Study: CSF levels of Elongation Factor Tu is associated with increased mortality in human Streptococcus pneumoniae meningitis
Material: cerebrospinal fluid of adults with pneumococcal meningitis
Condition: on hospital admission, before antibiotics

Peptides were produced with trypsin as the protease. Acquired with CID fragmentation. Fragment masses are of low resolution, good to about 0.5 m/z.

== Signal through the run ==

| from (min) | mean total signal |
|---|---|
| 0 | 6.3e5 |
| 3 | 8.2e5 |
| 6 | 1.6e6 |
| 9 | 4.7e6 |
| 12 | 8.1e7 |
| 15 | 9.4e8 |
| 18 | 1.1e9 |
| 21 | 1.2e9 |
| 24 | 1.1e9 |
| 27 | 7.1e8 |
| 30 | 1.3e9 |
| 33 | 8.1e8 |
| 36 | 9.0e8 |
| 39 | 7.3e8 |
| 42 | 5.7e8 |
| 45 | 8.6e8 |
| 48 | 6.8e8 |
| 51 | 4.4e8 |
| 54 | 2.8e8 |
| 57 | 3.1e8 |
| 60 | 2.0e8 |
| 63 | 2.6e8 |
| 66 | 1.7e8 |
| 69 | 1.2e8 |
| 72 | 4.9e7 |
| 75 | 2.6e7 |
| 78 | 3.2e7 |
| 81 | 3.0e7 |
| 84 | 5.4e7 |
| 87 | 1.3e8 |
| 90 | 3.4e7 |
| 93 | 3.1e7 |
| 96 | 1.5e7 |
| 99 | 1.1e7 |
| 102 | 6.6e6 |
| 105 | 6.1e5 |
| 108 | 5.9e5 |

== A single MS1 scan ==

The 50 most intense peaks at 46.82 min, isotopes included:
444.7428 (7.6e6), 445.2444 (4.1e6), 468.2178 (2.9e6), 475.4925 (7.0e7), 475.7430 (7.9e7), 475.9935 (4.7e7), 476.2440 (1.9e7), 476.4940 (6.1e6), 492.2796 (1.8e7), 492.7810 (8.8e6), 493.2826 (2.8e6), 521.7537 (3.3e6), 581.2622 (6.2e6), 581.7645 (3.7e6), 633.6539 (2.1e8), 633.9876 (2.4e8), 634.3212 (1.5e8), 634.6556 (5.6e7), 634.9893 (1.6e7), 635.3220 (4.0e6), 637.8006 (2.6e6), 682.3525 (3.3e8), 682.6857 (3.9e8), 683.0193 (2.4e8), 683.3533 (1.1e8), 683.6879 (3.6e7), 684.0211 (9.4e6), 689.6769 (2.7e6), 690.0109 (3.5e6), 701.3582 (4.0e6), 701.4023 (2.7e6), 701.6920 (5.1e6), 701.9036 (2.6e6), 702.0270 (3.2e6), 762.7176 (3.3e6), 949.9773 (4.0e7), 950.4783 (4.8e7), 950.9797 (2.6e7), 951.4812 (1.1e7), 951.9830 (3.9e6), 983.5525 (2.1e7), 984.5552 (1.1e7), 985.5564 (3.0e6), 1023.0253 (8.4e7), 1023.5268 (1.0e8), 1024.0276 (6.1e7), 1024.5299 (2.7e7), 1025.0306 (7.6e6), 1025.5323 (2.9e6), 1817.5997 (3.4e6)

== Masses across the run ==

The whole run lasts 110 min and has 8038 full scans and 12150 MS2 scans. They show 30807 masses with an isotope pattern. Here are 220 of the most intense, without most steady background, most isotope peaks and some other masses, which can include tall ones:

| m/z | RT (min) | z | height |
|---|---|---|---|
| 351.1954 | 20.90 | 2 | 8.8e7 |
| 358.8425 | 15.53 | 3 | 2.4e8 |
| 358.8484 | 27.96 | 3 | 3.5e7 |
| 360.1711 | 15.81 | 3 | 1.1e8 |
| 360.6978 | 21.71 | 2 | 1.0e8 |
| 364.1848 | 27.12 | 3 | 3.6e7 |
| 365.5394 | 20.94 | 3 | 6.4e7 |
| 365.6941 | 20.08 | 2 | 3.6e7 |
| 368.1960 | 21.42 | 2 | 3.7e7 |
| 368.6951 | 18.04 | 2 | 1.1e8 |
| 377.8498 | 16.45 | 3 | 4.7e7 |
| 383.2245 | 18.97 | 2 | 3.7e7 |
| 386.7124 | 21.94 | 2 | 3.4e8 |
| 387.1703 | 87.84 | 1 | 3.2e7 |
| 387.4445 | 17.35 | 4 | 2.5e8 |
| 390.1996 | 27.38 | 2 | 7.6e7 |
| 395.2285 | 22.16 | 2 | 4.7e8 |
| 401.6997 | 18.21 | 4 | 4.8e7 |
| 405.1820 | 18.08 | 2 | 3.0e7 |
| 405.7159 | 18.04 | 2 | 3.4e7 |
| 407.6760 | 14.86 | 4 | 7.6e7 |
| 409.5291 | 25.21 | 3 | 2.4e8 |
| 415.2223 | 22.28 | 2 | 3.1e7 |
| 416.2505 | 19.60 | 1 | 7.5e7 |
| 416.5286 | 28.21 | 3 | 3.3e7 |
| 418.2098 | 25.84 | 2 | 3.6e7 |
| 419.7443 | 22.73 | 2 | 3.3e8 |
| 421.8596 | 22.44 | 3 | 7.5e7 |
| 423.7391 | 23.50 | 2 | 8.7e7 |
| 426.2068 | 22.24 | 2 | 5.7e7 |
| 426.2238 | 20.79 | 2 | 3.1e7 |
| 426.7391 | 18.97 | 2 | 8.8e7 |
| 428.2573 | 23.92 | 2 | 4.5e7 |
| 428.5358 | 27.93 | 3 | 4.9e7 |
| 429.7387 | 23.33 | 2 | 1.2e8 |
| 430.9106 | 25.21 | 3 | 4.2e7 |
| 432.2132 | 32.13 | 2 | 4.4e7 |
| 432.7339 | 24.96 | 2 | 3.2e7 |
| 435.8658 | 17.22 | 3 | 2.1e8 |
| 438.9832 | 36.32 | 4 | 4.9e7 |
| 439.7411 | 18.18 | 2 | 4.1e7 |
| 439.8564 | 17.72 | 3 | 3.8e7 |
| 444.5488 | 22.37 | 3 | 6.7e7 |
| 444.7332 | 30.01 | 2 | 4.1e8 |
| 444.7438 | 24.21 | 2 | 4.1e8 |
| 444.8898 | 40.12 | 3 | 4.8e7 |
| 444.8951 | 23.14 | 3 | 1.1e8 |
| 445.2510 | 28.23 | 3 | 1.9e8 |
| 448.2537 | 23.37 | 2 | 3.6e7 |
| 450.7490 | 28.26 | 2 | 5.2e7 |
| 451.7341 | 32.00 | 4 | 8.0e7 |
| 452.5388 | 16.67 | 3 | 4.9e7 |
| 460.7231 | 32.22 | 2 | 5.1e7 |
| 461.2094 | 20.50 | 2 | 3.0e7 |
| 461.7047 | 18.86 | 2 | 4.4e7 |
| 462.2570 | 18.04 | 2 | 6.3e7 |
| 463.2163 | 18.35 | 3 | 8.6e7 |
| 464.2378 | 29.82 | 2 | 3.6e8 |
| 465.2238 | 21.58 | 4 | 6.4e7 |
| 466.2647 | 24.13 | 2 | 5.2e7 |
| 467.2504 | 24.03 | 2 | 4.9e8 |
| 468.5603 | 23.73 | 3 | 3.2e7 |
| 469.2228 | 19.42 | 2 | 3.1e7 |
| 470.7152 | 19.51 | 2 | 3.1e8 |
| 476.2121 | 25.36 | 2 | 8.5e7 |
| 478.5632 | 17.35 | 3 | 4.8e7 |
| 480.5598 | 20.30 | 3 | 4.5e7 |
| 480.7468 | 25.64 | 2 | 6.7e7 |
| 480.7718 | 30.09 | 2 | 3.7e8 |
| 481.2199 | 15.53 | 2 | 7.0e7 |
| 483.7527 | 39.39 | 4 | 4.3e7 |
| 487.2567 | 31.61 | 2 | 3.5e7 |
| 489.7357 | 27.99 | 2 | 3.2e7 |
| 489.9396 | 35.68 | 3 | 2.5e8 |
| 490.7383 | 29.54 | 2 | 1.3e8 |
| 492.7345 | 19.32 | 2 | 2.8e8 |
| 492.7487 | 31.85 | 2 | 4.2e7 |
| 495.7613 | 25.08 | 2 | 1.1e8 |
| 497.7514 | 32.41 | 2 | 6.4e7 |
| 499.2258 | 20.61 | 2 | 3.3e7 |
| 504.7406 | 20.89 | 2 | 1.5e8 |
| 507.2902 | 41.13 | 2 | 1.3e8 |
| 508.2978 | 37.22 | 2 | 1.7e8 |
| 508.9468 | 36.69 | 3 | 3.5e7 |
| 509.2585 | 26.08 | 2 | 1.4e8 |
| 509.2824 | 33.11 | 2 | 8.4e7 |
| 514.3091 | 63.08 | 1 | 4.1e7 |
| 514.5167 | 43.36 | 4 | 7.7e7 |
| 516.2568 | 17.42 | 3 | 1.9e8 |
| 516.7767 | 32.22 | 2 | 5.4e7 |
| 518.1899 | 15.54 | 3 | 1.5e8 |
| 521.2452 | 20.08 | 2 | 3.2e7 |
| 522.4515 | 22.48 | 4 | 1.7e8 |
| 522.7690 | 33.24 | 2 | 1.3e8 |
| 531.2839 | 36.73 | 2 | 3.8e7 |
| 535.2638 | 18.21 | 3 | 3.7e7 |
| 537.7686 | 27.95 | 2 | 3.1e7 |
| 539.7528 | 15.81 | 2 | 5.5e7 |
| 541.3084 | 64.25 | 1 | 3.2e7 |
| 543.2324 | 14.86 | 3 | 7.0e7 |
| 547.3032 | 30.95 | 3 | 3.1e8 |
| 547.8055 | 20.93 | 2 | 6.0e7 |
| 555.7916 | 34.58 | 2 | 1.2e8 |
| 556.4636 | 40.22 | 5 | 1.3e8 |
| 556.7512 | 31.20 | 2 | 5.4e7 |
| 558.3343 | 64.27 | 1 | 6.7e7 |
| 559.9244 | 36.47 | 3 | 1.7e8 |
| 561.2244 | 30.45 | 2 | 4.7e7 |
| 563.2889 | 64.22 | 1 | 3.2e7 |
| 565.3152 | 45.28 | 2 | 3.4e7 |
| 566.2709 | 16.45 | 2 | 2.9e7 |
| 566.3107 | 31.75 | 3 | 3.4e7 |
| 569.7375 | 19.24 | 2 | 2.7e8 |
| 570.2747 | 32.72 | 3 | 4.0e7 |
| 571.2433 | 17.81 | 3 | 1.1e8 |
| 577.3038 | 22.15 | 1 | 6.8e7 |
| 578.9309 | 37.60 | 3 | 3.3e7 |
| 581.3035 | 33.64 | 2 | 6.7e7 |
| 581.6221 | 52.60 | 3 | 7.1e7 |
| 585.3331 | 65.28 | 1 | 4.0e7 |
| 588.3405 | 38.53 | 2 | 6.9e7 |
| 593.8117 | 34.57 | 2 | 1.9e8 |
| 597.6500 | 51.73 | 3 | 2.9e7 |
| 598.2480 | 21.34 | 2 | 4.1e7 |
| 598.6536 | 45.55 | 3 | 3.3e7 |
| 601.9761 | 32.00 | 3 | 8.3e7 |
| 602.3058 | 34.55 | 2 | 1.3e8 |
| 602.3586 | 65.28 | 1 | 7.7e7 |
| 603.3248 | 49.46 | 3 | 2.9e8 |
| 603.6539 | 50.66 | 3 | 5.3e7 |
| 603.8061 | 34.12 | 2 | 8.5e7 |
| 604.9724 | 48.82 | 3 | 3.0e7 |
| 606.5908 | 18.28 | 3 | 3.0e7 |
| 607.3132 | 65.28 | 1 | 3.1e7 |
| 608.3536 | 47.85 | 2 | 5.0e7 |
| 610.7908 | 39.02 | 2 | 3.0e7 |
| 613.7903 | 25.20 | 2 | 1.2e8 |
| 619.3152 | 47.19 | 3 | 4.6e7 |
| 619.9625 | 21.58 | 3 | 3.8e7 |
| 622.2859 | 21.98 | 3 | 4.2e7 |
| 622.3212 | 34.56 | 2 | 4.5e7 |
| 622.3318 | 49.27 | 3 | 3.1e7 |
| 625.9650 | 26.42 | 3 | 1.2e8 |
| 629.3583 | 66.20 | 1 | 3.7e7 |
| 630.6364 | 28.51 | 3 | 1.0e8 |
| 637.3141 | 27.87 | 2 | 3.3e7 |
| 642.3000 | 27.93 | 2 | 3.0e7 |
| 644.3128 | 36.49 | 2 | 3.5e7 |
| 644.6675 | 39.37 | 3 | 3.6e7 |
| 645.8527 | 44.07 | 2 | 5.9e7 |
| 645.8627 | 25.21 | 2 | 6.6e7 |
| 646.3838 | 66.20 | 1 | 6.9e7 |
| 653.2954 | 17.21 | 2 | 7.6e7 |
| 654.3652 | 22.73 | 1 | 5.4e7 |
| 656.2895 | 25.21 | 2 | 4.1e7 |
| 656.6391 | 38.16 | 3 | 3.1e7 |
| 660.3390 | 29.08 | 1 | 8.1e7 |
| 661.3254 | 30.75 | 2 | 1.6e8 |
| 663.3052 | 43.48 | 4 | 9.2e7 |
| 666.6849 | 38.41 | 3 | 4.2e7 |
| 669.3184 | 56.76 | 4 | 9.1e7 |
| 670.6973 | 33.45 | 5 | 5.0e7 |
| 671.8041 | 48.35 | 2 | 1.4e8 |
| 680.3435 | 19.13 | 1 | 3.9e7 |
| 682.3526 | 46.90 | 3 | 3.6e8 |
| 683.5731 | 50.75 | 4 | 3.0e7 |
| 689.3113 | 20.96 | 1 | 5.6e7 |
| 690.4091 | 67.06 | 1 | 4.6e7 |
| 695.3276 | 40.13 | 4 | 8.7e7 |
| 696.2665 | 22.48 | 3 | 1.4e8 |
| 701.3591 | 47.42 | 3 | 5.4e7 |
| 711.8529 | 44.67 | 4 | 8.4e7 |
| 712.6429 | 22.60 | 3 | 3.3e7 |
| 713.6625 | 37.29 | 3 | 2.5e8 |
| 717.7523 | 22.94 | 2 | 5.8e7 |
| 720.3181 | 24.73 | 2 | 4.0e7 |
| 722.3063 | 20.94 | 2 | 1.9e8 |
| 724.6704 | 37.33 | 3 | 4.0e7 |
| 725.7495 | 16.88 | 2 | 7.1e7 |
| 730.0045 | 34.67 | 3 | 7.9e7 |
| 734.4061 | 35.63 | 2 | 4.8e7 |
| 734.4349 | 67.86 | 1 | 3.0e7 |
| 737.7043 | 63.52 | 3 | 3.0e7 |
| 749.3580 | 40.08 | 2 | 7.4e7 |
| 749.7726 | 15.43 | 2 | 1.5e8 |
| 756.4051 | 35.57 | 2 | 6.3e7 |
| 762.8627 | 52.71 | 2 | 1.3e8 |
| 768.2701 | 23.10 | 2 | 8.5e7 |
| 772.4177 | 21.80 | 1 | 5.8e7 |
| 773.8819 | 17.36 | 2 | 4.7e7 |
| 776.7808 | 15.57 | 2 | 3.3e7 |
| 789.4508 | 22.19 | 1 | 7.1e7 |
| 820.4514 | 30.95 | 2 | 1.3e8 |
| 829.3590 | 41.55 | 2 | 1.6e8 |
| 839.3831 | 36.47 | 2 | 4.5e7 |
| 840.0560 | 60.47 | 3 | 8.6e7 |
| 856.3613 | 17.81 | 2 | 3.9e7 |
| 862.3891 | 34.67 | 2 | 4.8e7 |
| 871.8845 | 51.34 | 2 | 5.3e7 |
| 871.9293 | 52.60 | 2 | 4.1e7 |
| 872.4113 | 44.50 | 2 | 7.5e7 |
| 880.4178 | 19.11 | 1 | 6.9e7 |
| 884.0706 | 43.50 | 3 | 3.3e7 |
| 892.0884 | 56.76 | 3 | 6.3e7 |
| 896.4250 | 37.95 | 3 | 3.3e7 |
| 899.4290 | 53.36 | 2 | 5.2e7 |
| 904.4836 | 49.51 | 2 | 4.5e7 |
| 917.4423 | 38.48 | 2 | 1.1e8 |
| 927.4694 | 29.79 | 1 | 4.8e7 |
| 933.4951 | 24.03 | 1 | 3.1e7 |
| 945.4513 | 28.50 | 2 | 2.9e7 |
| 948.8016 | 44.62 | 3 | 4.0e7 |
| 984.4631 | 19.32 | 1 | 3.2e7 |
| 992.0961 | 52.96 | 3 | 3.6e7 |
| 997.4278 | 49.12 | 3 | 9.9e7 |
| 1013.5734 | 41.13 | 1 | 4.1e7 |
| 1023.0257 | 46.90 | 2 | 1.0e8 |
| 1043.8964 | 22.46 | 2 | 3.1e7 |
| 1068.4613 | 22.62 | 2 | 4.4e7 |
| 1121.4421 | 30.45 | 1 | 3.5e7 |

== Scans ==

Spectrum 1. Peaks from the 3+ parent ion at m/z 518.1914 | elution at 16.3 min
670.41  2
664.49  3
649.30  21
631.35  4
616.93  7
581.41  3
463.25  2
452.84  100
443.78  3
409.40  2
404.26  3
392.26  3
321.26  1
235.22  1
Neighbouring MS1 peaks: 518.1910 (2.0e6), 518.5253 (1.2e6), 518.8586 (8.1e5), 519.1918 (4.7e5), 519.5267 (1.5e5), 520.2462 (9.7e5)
Top candidate: C[+57.0215]C[+57.0215]AAADPHEC[+57.0215]YAK
Est. probability: 99%
Runners-up: none
From: Albumin (ALB, P02768)
Annotated peaks: 452.84 -> y(7)++, 649.30 -> b(6)+, 616.93 -> y(11)++, 631.35 -> b(6)-H2O+, 581.41 -> y(10)++, 443.78 -> y(7)-H2O++, 392.26 -> b(3)+, 404.26 -> y(6)++, 670.41 -> y(5)+, 463.25 -> b(4)+, 321.26 -> b(2)+

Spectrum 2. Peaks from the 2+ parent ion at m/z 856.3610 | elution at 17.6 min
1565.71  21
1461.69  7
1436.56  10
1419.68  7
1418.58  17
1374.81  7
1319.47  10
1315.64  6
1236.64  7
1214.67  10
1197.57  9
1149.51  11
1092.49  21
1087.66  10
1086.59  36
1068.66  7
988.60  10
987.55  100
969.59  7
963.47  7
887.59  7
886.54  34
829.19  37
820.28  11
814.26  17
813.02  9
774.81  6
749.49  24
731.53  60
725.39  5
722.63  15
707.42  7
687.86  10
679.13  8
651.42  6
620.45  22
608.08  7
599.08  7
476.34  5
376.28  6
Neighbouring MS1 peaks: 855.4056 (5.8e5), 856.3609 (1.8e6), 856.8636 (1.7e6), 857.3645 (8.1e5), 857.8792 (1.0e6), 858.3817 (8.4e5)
Top candidate: SYSC[+57.0215]QVTHEGSTVEK
Est. probability: 99%
Runners-up: none
From: Immunoglobulin lambda-1 light chain (P0DOX8) (or a close relative)
Annotated peaks: 987.55 -> y(9)+, 731.53 -> y(13)++, 1086.59 -> y(10)+, 886.54 -> y(8)+, 749.49 -> y(7)+, 620.45 -> y(6)+, 1092.49 -> b(9)+, 1565.71 -> b(14)+, 1418.58 -> b(13)-H2O+, 722.63 -> y(13)-H2O++, 1149.51 -> b(10)+, 1436.56 -> b(13)+, 687.86 -> y(12)++, 1214.67 -> y(11)+, 1319.47 -> b(12)-H2O+, 1087.66 -> y(10)+ iso1, 988.60 -> y(9)+ iso1, 813.02 -> y(14)++, 1197.57 -> y(11)-NH3+, 1068.66 -> y(10)-H2O+, 969.59 -> y(9)-H2O+, 1461.69 -> y(13)+, 1236.64 -> b(11)+, 963.47 -> b(8)+, 1374.81 -> y(12)+, 707.42 -> b(6)-H2O+, 887.59 -> y(8)+ iso1, 599.08 -> y(11)-H2O++, 476.34 -> y(4)+, 725.39 -> b(6)+

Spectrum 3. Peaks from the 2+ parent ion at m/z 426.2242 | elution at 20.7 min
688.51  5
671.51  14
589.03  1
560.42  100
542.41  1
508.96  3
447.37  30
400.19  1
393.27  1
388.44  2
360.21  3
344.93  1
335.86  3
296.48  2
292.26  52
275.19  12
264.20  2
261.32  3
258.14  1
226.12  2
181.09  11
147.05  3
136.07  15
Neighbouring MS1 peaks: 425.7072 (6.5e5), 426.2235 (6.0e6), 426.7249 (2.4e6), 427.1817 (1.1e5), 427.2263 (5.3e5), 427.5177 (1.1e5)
Top candidate: YQISVNK
Est. probability: 99%
Runners-up: none
From: Fibrinogen beta chain (FGB, P02675)
Annotated peaks: 560.42 -> y(5)+, 292.26 -> b(2)+, 447.37 -> y(4)+, 671.51 -> y(6)-NH3+, 275.19 -> b(2)-NH3+, 261.32 -> y(2)+, 335.86 -> y(6)-H2O++, 360.21 -> y(3)+, 264.20 -> a(2)+, 542.41 -> y(5)-H2O+

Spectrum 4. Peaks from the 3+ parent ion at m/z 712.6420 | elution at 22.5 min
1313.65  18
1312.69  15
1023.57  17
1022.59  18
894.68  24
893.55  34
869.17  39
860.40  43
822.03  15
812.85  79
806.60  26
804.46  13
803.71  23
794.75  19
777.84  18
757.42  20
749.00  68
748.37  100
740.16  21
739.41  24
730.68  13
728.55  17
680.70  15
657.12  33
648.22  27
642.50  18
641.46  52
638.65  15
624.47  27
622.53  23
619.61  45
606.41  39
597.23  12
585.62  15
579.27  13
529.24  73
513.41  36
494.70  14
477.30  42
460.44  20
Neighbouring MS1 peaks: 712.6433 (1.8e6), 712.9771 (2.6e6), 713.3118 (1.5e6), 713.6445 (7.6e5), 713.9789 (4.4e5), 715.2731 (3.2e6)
Top candidate: VDNALQSGNSQESVTEQDSK
Est. probability: 99%
Runners-up: none
From: Immunoglobulin kappa light chain (P0DOX7) (or a close relative)
Annotated peaks: 748.37 -> y(14)++, 812.85 -> y(15)++, 641.46 -> b(6)+, 619.61 -> y(11)++, 477.30 -> y(4)+, 869.17 -> y(16)++, 606.41 -> y(5)+, 513.41 -> b(5)+, 893.55 -> y(8)+, 657.12 -> b(13)-H2O++, 624.47 -> b(6)-NH3+, 806.60 -> y(7)+, 739.41 -> y(14)-H2O++, 622.53 -> b(12)++, 803.71 -> y(15)-H2O++, 1313.65 -> b(13)-NH3+, 1022.59 -> y(9)+, 642.50 -> b(6)+ iso1, 728.55 -> b(7)+, 1312.69 -> b(13)-H2O+

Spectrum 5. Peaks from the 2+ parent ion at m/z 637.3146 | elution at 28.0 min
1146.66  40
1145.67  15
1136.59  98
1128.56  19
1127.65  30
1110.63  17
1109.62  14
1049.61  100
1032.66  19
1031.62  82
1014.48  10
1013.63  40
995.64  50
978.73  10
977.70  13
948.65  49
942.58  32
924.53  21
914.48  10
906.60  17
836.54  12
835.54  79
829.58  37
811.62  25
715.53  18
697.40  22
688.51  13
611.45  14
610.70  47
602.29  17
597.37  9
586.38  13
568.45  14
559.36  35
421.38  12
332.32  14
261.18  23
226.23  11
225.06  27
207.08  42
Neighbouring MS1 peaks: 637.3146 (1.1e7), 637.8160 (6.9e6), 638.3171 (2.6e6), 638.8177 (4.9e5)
Top candidate: HSTIFENLANK
Est. probability: 99%
Runners-up: none
From: Serotransferrin (TF, P02787)
Annotated peaks: 1049.61 -> y(9)+, 1136.59 -> y(10)+, 835.54 -> y(7)+, 995.64 -> b(9)-H2O+, 948.65 -> y(8)+, 207.08 -> b(2)-H2O+, 1013.63 -> b(9)+, 829.58 -> b(7)+, 559.36 -> y(5)+, 942.58 -> b(8)+, 1127.65 -> b(10)+, 225.06 -> b(2)+, 811.62 -> b(7)-H2O+, 261.18 -> y(2)+, 697.40 -> b(6)-H2O+, 924.53 -> b(8)-H2O+, 1128.56 -> b(10)+ iso1, 715.53 -> b(6)+, 1110.63 -> b(10)-NH3+, 568.45 -> b(5)-H2O+, 332.32 -> y(3)+, 1109.62 -> b(10)-H2O+, 586.38 -> b(5)+, 688.51 -> y(6)+, 421.38 -> b(4)-H2O+, 836.54 -> y(7)+ iso1, 1014.48 -> b(9)+ iso1

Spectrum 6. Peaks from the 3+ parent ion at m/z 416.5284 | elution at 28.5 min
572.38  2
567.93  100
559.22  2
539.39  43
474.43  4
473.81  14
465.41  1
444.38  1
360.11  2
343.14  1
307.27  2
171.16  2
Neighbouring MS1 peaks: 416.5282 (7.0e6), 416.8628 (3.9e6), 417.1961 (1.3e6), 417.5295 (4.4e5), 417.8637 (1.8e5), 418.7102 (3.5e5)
Top candidate: LGMFNIQHC[+57.0215]K
Est. probability: 99%
Runners-up: none
From: Alpha-1-antitrypsin (SERPINA1, P01009)
Annotated peaks: 567.93 -> y(9)++, 539.39 -> y(8)++, 473.81 -> y(7)++, 360.11 -> y(8)+++, 307.27 -> y(2)+, 572.38 -> y(4)+

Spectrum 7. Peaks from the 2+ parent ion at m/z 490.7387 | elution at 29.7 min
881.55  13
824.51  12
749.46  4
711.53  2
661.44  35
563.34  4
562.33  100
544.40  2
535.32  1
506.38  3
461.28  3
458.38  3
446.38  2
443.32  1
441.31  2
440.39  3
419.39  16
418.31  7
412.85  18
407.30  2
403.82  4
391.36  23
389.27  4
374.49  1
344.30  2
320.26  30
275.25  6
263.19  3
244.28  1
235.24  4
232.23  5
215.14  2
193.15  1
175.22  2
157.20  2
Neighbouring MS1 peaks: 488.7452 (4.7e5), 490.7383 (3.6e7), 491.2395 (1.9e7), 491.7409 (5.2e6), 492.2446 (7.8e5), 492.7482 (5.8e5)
Top candidate: VGYVSGWGR
Est. probability: 99%
Runners-up: none
From: Haptoglobin (HP, P00738)
Annotated peaks: 562.33 -> y(5)+, 661.44 -> y(6)+, 320.26 -> b(3)+, 391.36 -> a(4)+, 412.85 -> y(7)++, 419.39 -> b(4)+, 881.55 -> y(8)+, 824.51 -> y(7)+, 418.31 -> y(3)+, 232.23 -> y(2)+, 749.46 -> b(7)+, 563.34 -> b(6)+, 506.38 -> b(5)+, 458.38 -> y(4)-NH3+, 544.40 -> y(5)-H2O+, 175.22 -> y(1)+

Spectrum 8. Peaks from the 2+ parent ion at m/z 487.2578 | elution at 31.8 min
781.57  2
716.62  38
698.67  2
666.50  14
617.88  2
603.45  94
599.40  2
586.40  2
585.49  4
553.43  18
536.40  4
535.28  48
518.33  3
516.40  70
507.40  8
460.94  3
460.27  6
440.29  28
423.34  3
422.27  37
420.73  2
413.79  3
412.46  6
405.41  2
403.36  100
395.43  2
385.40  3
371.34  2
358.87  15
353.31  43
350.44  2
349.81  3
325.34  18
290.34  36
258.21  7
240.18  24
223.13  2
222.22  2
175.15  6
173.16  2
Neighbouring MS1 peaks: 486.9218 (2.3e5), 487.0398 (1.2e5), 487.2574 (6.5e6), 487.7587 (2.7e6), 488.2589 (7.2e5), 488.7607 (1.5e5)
Top candidate: EQLSLLDR
Est. probability: 99%
Runners-up: none
From: Alpha-1-antichymotrypsin (SERPINA3, P01011)
Annotated peaks: 403.36 -> y(3)+, 603.45 -> y(5)+, 516.40 -> y(4)+, 353.31 -> b(3)-H2O+, 716.62 -> y(6)+, 290.34 -> y(2)+, 440.29 -> b(4)-H2O+, 240.18 -> b(2)-H2O+, 553.43 -> b(5)-H2O+, 358.87 -> y(6)++, 666.50 -> b(6)-H2O+, 258.21 -> b(2)+, 175.15 -> y(1)+, 585.49 -> y(5)-H2O+, 413.79 -> y(7)-H2O++, 349.81 -> y(6)-H2O++, 385.40 -> y(3)-H2O+, 371.34 -> b(3)+, 781.57 -> b(7)-H2O+

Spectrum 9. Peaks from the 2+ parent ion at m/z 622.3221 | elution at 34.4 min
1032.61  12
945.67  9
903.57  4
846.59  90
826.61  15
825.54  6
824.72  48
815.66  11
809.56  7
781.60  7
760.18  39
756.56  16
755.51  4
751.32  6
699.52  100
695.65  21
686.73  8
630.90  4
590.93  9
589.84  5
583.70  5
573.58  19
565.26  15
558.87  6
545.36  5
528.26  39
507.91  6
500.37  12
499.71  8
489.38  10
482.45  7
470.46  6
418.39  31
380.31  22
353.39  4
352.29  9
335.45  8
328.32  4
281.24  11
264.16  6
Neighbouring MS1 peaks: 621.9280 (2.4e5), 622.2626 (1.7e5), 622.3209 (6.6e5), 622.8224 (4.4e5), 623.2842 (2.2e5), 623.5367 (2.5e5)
Top candidate: [+57.0215]-GPSVFPLAPSSK
Est. probability: 80%
Runners-up: anything else, probability 20%
From: Immunoglobulin gamma-1 heavy chain (P0DOX5) (or a close relative), if the peptide is right
Annotated peaks: 699.52 -> y(7)+, 846.59 -> y(8)+, 418.39 -> y(4)+, 380.31 -> b(4)-H2O+, 826.61 -> b(8)+, 1032.61 -> y(10)+, 281.24 -> b(3)-H2O+, 489.38 -> y(5)+, 945.67 -> y(9)+, 809.56 -> b(8)-NH3+, 507.91 -> y(10)-H2O++, 545.36 -> b(5)+, 755.51 -> b(7)+

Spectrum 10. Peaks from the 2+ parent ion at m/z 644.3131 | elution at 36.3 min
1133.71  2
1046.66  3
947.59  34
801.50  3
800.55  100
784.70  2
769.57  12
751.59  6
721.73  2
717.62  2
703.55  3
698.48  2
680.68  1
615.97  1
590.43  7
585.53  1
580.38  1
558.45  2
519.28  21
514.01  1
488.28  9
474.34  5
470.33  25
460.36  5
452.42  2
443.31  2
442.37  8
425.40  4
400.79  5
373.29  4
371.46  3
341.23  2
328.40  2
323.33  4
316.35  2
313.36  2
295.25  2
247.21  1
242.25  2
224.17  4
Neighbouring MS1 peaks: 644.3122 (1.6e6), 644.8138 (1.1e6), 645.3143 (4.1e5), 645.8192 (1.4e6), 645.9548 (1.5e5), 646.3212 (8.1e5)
Top candidate: GPSVFPLAPC[+57.0215]SR
Est. probability: 99%
Runners-up: none
From: Immunoglobulin heavy constant gamma 3 (IGHG3, P01860) (or a close relative)
Annotated peaks: 800.55 -> y(7)+, 947.59 -> y(8)+, 470.33 -> b(5)-H2O+, 519.28 -> y(4)+, 769.57 -> b(8)+, 488.28 -> b(5)+, 590.43 -> y(5)+, 751.59 -> b(8)-H2O+, 400.79 -> y(7)++, 474.34 -> y(8)++, 460.36 -> a(5)+, 224.17 -> b(3)-H2O+, 323.33 -> b(4)-H2O+, 703.55 -> y(6)+, 801.50 -> y(7)+ iso1, 1046.66 -> y(9)+, 1133.71 -> y(10)+, 341.23 -> b(4)+, 698.48 -> b(7)+, 558.45 -> y(10)-H2O++, 242.25 -> b(3)+

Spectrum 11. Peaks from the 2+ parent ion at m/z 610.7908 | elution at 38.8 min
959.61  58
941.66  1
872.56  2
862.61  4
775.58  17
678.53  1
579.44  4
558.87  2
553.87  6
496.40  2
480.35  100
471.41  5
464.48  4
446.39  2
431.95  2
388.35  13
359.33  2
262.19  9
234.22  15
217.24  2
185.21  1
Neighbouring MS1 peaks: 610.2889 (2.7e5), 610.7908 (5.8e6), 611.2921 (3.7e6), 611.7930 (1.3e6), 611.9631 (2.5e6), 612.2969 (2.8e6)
Top candidate: NFPSPVDAAFR
Est. probability: 99%
Runners-up: none
From: Hemopexin (HPX, P02790)
Annotated peaks: 480.35 -> y(9)++, 959.61 -> y(9)+, 775.58 -> y(7)+, 234.22 -> a(2)+, 388.35 -> y(7)++, 262.19 -> b(2)+, 553.87 -> y(10)++, 471.41 -> y(9)-H2O++, 862.61 -> y(8)+, 579.44 -> y(5)+, 464.48 -> y(4)+, 359.33 -> b(3)+, 431.95 -> y(8)++, 678.53 -> y(6)+, 941.66 -> y(9)-H2O+

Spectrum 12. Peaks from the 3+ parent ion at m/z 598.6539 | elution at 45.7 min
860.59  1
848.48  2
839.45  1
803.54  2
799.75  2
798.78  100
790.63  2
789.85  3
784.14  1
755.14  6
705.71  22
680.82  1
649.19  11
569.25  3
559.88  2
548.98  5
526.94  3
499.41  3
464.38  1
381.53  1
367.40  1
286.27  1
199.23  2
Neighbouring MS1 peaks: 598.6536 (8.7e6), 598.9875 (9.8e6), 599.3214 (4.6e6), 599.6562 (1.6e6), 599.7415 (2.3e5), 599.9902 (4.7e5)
Top candidate: VVSVLTVVHQDWLNGK
Est. probability: 90%
Runners-up: none
From: Immunoglobulin heavy constant gamma 2 (IGHG2, P01859)
Annotated peaks: 798.78 -> y(14)++, 705.71 -> y(12)++, 649.19 -> y(11)++, 755.14 -> y(13)++, 548.98 -> y(9)++, 499.41 -> y(8)++

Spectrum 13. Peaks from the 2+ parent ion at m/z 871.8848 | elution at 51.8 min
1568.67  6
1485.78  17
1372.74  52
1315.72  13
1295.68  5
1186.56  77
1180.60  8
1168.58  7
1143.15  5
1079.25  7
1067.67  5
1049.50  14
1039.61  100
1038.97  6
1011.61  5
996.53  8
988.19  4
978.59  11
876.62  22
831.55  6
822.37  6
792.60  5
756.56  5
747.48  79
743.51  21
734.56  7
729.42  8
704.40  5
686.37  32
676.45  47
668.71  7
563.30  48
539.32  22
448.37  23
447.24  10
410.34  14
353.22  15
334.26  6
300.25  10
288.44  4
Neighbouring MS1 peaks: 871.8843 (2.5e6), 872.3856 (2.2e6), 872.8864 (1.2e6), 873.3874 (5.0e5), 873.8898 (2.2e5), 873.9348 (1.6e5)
Top candidate: EQLGEFYEALDC[+57.0215]LR
Est. probability: 99%
Runners-up: none
From: Alpha-1-acid glycoprotein 1 (ORM1, P02763)
Annotated peaks: 1039.61 -> y(8)+, 747.48 -> y(6)+, 1186.56 -> y(9)+, 1372.74 -> y(11)+, 563.30 -> y(4)+, 676.45 -> y(5)+, 686.37 -> b(6)-H2O+, 448.37 -> y(3)+, 539.32 -> b(5)-H2O+, 876.62 -> y(7)+, 743.51 -> y(12)++, 1485.78 -> y(12)+, 353.22 -> b(3)-H2O+, 410.34 -> b(4)-H2O+, 1049.50 -> b(9)-H2O+, 1315.72 -> y(10)+, 978.59 -> b(8)-H2O+, 729.42 -> y(6)-H2O+, 1180.60 -> b(10)+, 996.53 -> b(8)+, 1168.58 -> y(9)-H2O+, 734.56 -> y(12)-H2O++, 1568.67 -> b(13)+, 1295.68 -> b(11)+, 704.40 -> b(6)+, 1067.67 -> b(9)+, 288.44 -> y(2)+

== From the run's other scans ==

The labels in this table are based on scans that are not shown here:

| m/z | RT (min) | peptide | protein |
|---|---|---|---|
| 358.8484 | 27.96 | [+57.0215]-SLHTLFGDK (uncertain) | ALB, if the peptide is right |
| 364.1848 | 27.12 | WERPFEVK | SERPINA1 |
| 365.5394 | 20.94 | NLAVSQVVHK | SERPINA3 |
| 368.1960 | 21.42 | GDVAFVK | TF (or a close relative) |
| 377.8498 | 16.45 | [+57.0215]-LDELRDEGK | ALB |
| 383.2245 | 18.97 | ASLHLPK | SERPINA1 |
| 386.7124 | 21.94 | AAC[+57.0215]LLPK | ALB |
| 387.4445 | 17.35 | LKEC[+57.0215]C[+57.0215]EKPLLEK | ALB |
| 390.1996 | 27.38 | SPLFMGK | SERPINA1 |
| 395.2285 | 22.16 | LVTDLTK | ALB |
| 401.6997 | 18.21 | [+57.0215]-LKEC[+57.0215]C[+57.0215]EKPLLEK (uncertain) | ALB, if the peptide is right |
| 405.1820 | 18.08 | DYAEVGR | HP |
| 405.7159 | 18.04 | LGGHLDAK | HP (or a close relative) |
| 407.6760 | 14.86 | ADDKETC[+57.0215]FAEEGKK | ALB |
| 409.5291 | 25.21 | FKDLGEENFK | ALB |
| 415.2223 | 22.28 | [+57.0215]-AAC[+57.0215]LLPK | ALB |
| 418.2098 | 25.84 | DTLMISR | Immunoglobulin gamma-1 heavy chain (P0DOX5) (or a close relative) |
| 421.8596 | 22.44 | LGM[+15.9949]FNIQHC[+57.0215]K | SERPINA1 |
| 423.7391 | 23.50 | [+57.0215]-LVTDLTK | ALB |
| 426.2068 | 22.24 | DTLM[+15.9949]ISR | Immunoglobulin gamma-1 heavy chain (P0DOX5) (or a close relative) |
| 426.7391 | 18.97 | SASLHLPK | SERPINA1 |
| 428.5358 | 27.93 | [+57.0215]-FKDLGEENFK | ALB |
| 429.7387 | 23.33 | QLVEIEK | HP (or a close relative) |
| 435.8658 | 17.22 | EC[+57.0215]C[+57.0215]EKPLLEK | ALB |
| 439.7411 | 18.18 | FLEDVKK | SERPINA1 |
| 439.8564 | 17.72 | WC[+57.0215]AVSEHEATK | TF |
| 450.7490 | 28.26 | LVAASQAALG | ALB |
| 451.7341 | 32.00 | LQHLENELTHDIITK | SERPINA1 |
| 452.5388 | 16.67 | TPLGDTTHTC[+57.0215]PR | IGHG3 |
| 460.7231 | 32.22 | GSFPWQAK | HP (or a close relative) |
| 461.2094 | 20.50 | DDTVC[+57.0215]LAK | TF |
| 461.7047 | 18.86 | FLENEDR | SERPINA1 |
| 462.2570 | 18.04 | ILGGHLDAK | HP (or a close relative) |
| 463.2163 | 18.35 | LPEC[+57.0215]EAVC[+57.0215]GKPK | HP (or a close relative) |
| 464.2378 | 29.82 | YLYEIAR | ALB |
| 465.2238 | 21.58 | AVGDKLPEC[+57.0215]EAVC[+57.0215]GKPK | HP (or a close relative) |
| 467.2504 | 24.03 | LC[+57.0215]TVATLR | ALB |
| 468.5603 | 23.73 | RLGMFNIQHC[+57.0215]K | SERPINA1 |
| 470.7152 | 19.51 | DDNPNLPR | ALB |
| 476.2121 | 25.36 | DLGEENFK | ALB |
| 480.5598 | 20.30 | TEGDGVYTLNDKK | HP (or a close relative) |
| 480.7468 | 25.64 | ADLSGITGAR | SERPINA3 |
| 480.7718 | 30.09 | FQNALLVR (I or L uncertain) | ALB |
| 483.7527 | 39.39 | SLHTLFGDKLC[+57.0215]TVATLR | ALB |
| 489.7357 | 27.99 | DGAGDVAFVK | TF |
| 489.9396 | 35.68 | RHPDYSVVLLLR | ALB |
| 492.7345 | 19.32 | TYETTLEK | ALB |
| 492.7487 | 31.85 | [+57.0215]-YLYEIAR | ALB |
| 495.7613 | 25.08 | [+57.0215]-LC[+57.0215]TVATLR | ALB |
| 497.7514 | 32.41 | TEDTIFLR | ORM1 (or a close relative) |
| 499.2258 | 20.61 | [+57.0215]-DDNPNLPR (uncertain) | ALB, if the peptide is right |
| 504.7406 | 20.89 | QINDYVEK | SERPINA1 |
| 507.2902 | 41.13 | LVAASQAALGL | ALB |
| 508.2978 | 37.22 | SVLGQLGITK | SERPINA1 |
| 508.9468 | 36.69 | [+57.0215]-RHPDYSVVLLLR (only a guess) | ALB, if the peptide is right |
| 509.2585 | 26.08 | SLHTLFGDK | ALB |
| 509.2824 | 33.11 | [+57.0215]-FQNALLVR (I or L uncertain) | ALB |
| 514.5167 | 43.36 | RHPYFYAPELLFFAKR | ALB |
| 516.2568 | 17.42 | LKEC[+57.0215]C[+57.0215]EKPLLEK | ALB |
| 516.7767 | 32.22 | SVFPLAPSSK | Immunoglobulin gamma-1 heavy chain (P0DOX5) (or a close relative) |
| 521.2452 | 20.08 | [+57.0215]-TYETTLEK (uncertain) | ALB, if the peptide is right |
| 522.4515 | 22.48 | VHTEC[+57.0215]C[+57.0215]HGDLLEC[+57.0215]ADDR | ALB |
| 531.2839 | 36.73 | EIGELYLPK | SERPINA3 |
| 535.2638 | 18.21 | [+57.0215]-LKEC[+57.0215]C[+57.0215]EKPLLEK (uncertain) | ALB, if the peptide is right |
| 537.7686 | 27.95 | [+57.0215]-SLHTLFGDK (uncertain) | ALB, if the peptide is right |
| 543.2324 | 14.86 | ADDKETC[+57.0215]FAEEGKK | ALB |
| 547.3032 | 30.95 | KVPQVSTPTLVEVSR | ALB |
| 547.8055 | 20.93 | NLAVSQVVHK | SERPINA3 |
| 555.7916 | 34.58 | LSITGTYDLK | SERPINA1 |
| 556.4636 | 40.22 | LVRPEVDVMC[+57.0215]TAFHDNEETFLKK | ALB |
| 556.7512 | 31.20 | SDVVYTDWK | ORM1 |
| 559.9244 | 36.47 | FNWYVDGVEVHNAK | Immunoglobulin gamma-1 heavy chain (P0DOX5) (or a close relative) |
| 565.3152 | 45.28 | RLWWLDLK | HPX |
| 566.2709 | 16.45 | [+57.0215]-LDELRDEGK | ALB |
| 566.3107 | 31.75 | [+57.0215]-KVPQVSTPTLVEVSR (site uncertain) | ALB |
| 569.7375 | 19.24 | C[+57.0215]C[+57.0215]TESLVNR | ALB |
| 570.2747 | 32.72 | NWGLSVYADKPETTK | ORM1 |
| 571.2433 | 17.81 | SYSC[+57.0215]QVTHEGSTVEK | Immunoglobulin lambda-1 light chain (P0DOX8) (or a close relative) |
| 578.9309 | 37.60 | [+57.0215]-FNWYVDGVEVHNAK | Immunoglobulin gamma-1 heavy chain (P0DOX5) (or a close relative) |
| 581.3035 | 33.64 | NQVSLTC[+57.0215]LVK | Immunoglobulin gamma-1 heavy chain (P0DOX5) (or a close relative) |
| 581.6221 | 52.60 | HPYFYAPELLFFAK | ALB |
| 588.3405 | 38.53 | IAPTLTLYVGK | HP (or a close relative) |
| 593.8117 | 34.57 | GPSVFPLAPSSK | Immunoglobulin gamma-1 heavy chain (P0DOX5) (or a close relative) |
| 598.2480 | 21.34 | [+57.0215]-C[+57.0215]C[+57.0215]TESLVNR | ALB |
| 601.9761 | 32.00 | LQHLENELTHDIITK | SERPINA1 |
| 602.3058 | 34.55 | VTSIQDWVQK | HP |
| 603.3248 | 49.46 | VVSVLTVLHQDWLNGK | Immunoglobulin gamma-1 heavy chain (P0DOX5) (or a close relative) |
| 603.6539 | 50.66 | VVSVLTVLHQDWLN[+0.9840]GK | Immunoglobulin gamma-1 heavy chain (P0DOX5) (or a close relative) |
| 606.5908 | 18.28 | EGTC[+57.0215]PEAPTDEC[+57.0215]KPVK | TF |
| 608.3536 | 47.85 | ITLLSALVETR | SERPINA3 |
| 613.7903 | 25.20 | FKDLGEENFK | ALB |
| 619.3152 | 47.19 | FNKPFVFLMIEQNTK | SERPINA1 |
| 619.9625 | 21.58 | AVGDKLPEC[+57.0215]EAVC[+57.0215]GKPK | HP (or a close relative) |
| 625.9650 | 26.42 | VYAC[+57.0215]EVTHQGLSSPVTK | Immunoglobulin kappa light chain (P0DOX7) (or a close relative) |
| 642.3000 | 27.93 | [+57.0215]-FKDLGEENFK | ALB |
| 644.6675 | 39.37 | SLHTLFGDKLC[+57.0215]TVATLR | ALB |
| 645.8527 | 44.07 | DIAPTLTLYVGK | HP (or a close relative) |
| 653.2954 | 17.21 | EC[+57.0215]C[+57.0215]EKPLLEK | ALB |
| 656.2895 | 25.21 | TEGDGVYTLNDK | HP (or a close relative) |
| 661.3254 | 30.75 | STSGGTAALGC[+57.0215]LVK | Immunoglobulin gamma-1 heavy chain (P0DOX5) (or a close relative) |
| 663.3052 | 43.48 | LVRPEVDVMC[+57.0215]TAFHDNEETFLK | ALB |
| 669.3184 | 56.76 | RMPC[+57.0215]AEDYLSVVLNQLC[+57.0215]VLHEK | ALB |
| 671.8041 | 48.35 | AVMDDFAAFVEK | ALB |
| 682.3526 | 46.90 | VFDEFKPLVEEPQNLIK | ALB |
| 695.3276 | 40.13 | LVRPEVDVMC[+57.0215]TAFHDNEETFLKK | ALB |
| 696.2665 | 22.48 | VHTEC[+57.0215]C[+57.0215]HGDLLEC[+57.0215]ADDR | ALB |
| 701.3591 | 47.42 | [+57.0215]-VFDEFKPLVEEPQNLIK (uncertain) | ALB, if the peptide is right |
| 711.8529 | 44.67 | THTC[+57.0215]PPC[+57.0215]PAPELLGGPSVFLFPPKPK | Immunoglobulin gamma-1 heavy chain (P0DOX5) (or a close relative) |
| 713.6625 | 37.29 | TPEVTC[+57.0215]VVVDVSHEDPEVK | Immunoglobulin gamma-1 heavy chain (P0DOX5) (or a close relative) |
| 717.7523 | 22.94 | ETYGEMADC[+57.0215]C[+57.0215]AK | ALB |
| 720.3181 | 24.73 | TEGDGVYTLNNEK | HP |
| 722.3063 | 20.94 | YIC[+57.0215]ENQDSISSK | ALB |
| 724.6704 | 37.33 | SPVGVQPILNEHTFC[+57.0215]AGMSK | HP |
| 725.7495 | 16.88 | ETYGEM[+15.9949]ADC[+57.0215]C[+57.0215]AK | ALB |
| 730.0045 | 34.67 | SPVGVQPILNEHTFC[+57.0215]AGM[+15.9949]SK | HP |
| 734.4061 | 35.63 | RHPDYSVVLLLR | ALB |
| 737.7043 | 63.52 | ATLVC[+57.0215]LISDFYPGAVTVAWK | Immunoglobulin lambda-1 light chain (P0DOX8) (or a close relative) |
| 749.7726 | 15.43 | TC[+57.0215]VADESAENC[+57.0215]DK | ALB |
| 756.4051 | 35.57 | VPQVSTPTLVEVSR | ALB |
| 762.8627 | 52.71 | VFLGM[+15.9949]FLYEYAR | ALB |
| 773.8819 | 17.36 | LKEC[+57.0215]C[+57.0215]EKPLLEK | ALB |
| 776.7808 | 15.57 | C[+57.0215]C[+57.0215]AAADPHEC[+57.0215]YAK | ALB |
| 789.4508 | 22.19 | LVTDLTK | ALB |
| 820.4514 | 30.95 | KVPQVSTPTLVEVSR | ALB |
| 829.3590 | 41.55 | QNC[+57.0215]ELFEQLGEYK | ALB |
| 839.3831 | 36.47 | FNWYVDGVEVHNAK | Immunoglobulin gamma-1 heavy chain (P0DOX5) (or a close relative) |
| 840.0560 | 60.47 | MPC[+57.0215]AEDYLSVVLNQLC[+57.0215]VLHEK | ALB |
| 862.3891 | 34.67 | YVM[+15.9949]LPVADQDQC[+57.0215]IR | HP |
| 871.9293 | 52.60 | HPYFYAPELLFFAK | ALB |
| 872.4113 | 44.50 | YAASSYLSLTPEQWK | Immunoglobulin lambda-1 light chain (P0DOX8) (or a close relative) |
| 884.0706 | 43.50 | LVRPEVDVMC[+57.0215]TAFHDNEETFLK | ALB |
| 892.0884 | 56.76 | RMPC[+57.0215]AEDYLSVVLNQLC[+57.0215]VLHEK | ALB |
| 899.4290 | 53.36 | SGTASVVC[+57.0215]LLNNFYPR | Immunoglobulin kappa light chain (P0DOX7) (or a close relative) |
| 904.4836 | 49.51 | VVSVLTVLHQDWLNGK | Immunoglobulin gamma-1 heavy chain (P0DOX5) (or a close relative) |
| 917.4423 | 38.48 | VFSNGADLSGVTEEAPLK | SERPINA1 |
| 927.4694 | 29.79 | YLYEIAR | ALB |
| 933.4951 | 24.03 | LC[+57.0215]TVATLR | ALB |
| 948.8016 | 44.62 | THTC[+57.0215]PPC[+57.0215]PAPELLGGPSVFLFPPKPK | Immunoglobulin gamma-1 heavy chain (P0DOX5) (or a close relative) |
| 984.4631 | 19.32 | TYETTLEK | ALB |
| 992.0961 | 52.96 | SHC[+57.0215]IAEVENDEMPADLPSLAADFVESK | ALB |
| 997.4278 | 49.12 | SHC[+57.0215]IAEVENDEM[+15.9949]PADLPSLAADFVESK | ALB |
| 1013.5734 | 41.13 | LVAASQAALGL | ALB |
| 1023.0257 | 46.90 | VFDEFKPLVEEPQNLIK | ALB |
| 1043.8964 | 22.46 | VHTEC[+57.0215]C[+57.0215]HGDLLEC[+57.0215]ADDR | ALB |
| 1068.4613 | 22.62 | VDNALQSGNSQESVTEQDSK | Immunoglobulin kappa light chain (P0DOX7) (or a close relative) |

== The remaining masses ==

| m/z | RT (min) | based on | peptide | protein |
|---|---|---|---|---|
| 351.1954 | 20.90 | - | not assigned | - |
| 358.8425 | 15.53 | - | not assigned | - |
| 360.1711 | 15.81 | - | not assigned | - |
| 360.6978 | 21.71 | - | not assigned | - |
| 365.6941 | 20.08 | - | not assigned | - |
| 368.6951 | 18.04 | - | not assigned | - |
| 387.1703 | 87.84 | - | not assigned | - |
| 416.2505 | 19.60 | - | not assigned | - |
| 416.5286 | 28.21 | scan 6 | LGMFNIQHC[+57.0215]K | SERPINA1 |
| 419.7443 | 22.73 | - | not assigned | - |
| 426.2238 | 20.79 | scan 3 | YQISVNK | FGB |
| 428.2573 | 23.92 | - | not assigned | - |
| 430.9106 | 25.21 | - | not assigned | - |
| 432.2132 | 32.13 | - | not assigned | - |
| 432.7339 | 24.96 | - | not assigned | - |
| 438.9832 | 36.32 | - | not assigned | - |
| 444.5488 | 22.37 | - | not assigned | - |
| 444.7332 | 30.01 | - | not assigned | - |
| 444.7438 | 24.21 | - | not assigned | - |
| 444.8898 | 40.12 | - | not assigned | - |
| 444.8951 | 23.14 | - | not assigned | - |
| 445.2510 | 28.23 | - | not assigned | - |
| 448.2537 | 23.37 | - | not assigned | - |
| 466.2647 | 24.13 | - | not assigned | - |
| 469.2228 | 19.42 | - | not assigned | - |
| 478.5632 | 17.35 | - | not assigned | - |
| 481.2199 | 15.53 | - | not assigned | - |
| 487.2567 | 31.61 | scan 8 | EQLSLLDR | SERPINA3 |
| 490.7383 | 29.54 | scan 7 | VGYVSGWGR | HP |
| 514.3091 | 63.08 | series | probably a PEG-type polymer or detergent, one of a series with steps of C2H4O | - |
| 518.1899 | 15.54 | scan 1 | C[+57.0215]C[+57.0215]AAADPHEC[+57.0215]YAK | ALB |
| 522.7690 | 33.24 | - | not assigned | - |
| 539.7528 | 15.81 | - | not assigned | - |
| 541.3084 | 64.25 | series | probably a PEG-type polymer or detergent, one of a series with steps of C2H4O | - |
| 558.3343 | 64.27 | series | probably a PEG-type polymer or detergent, one of a series with steps of C2H4O | - |
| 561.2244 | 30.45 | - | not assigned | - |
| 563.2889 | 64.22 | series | probably a PEG-type polymer or detergent, one of a series with steps of C2H4O | - |
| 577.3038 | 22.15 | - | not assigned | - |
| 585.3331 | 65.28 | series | probably a PEG-type polymer or detergent, one of a series with steps of C2H4O | - |
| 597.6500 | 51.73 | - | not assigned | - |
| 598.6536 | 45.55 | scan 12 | VVSVLTVVHQDWLNGK | IGHG2 |
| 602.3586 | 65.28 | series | probably a PEG-type polymer or detergent, one of a series with steps of C2H4O | - |
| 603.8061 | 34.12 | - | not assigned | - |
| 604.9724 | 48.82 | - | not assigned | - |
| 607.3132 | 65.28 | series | probably a PEG-type polymer or detergent, one of a series with steps of C2H4O | - |
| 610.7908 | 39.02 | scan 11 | NFPSPVDAAFR | HPX |
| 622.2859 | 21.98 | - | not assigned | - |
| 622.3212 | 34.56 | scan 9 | [+57.0215]-GPSVFPLAPSSK (uncertain) | Immunoglobulin gamma-1 heavy chain (P0DOX5) (or a close relative), if the peptide is right |
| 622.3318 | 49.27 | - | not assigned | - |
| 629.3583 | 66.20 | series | probably a PEG-type polymer or detergent, one of a series with steps of C2H4O | - |
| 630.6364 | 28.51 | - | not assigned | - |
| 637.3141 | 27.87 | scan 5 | HSTIFENLANK | TF |
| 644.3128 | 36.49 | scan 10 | GPSVFPLAPC[+57.0215]SR | IGHG3 (or a close relative) |
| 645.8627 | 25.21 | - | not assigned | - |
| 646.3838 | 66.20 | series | probably a PEG-type polymer or detergent, one of a series with steps of C2H4O | - |
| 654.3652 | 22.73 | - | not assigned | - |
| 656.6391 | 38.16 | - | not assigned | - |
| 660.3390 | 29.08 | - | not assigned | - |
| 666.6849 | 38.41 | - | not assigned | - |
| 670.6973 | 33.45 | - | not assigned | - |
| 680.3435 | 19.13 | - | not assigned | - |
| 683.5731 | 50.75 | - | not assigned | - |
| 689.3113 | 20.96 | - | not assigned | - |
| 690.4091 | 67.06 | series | probably a PEG-type polymer or detergent, one of a series with steps of C2H4O | - |
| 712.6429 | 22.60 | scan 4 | VDNALQSGNSQESVTEQDSK | Immunoglobulin kappa light chain (P0DOX7) (or a close relative) |
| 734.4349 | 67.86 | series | probably a PEG-type polymer or detergent, one of a series with steps of C2H4O | - |
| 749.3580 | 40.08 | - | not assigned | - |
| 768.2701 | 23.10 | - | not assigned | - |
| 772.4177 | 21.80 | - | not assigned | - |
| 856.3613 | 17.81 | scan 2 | SYSC[+57.0215]QVTHEGSTVEK | Immunoglobulin lambda-1 light chain (P0DOX8) (or a close relative) |
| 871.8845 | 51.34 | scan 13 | EQLGEFYEALDC[+57.0215]LR | ORM1 |
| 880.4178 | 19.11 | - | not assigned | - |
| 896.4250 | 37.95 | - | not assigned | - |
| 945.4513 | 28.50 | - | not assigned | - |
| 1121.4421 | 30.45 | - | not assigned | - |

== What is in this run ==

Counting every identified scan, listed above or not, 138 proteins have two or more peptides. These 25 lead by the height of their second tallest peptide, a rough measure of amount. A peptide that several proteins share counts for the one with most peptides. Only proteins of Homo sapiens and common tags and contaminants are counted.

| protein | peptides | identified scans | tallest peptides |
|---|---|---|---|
| Albumin (ALB, P02768) | 127 | 966 | 4.9e8 4.8e8 4.7e8 |
| Immunoglobulin gamma-1 heavy chain (P0DOX5) | 42 | 243 | 2.9e8 2.5e8 1.9e8 |
| Alpha-1-antitrypsin (SERPINA1, P01009) | 50 | 341 | 1.7e8 1.5e8 1.2e8 |
| Haptoglobin (HP, P00738) | 48 | 198 | 1.3e8 1.3e8 1.3e8 |
| Immunoglobulin lambda-1 light chain (P0DOX8) (or a close relative) | 15 | 64 | 1.1e8 7.5e7 3.0e7 |
| Alpha-1-antichymotrypsin (SERPINA3, P01011) | 25 | 99 | 6.7e7 6.4e7 5.0e7 |
| Alpha-1-acid glycoprotein 1 (ORM1, P02763) | 17 | 59 | 6.4e7 5.4e7 5.3e7 |
| Immunoglobulin kappa light chain (P0DOX7) | 23 | 117 | 1.2e8 5.2e7 4.4e7 |
| Serotransferrin (TF, P02787) | 62 | 188 | 4.6e7 3.8e7 3.7e7 |
| Immunoglobulin heavy constant gamma 3 (IGHG3, P01860) | 10 | 43 | 4.9e7 3.5e7 2.7e7 |
| Hemopexin (HPX, P02790) | 27 | 79 | 3.4e7 3.0e7 2.7e7 |
| Fibrinogen alpha chain (FGA, P02671) | 33 | 61 | 2.4e7 2.4e7 1.4e7 |
| Immunoglobulin heavy constant mu (IGHM, P01871) | 23 | 77 | 2.4e7 2.2e7 2.1e7 |
| Immunoglobulin heavy constant alpha 1 (IGHA1, P01876) | 18 | 47 | 2.6e7 2.1e7 1.4e7 |
| Fibrinogen gamma chain (FGG, P02679) | 26 | 55 | 2.2e7 1.9e7 1.4e7 |
| Alpha-2-macroglobulin (A2M, P01023) | 67 | 139 | 2.1e7 1.8e7 1.4e7 |
| Apolipoprotein A-I (APOA1, P02647) | 25 | 42 | 2.5e7 1.8e7 1.5e7 |
| Fibrinogen beta chain (FGB, P02675) | 35 | 66 | 3.1e7 1.6e7 1.4e7 |
| Vitamin D-binding protein (GC, P02774) | 18 | 41 | 1.6e7 1.5e7 1.2e7 |
| Apolipoprotein D (APOD, P05090) | 7 | 14 | 1.9e7 1.5e7 9.2e6 |
| Complement C3 (C3, P01024) | 96 | 173 | 2.3e7 1.4e7 1.2e7 |
| Leucine-rich alpha-2-glycoprotein (LRG1, P02750) | 14 | 30 | 1.1e7 1.0e7 7.7e6 |
| Protein S100-A9 (S100A9, P06702) | 8 | 17 | 1.4e7 9.6e6 2.5e6 |
| Alpha-1B-glycoprotein (A1BG, P04217) | 13 | 25 | 1.2e7 9.2e6 5.7e6 |
| Immunoglobulin kappa variable 3-20 (IGKV3-20, P01619) | 8 | 13 | 1.6e7 8.5e6 5.4e6 |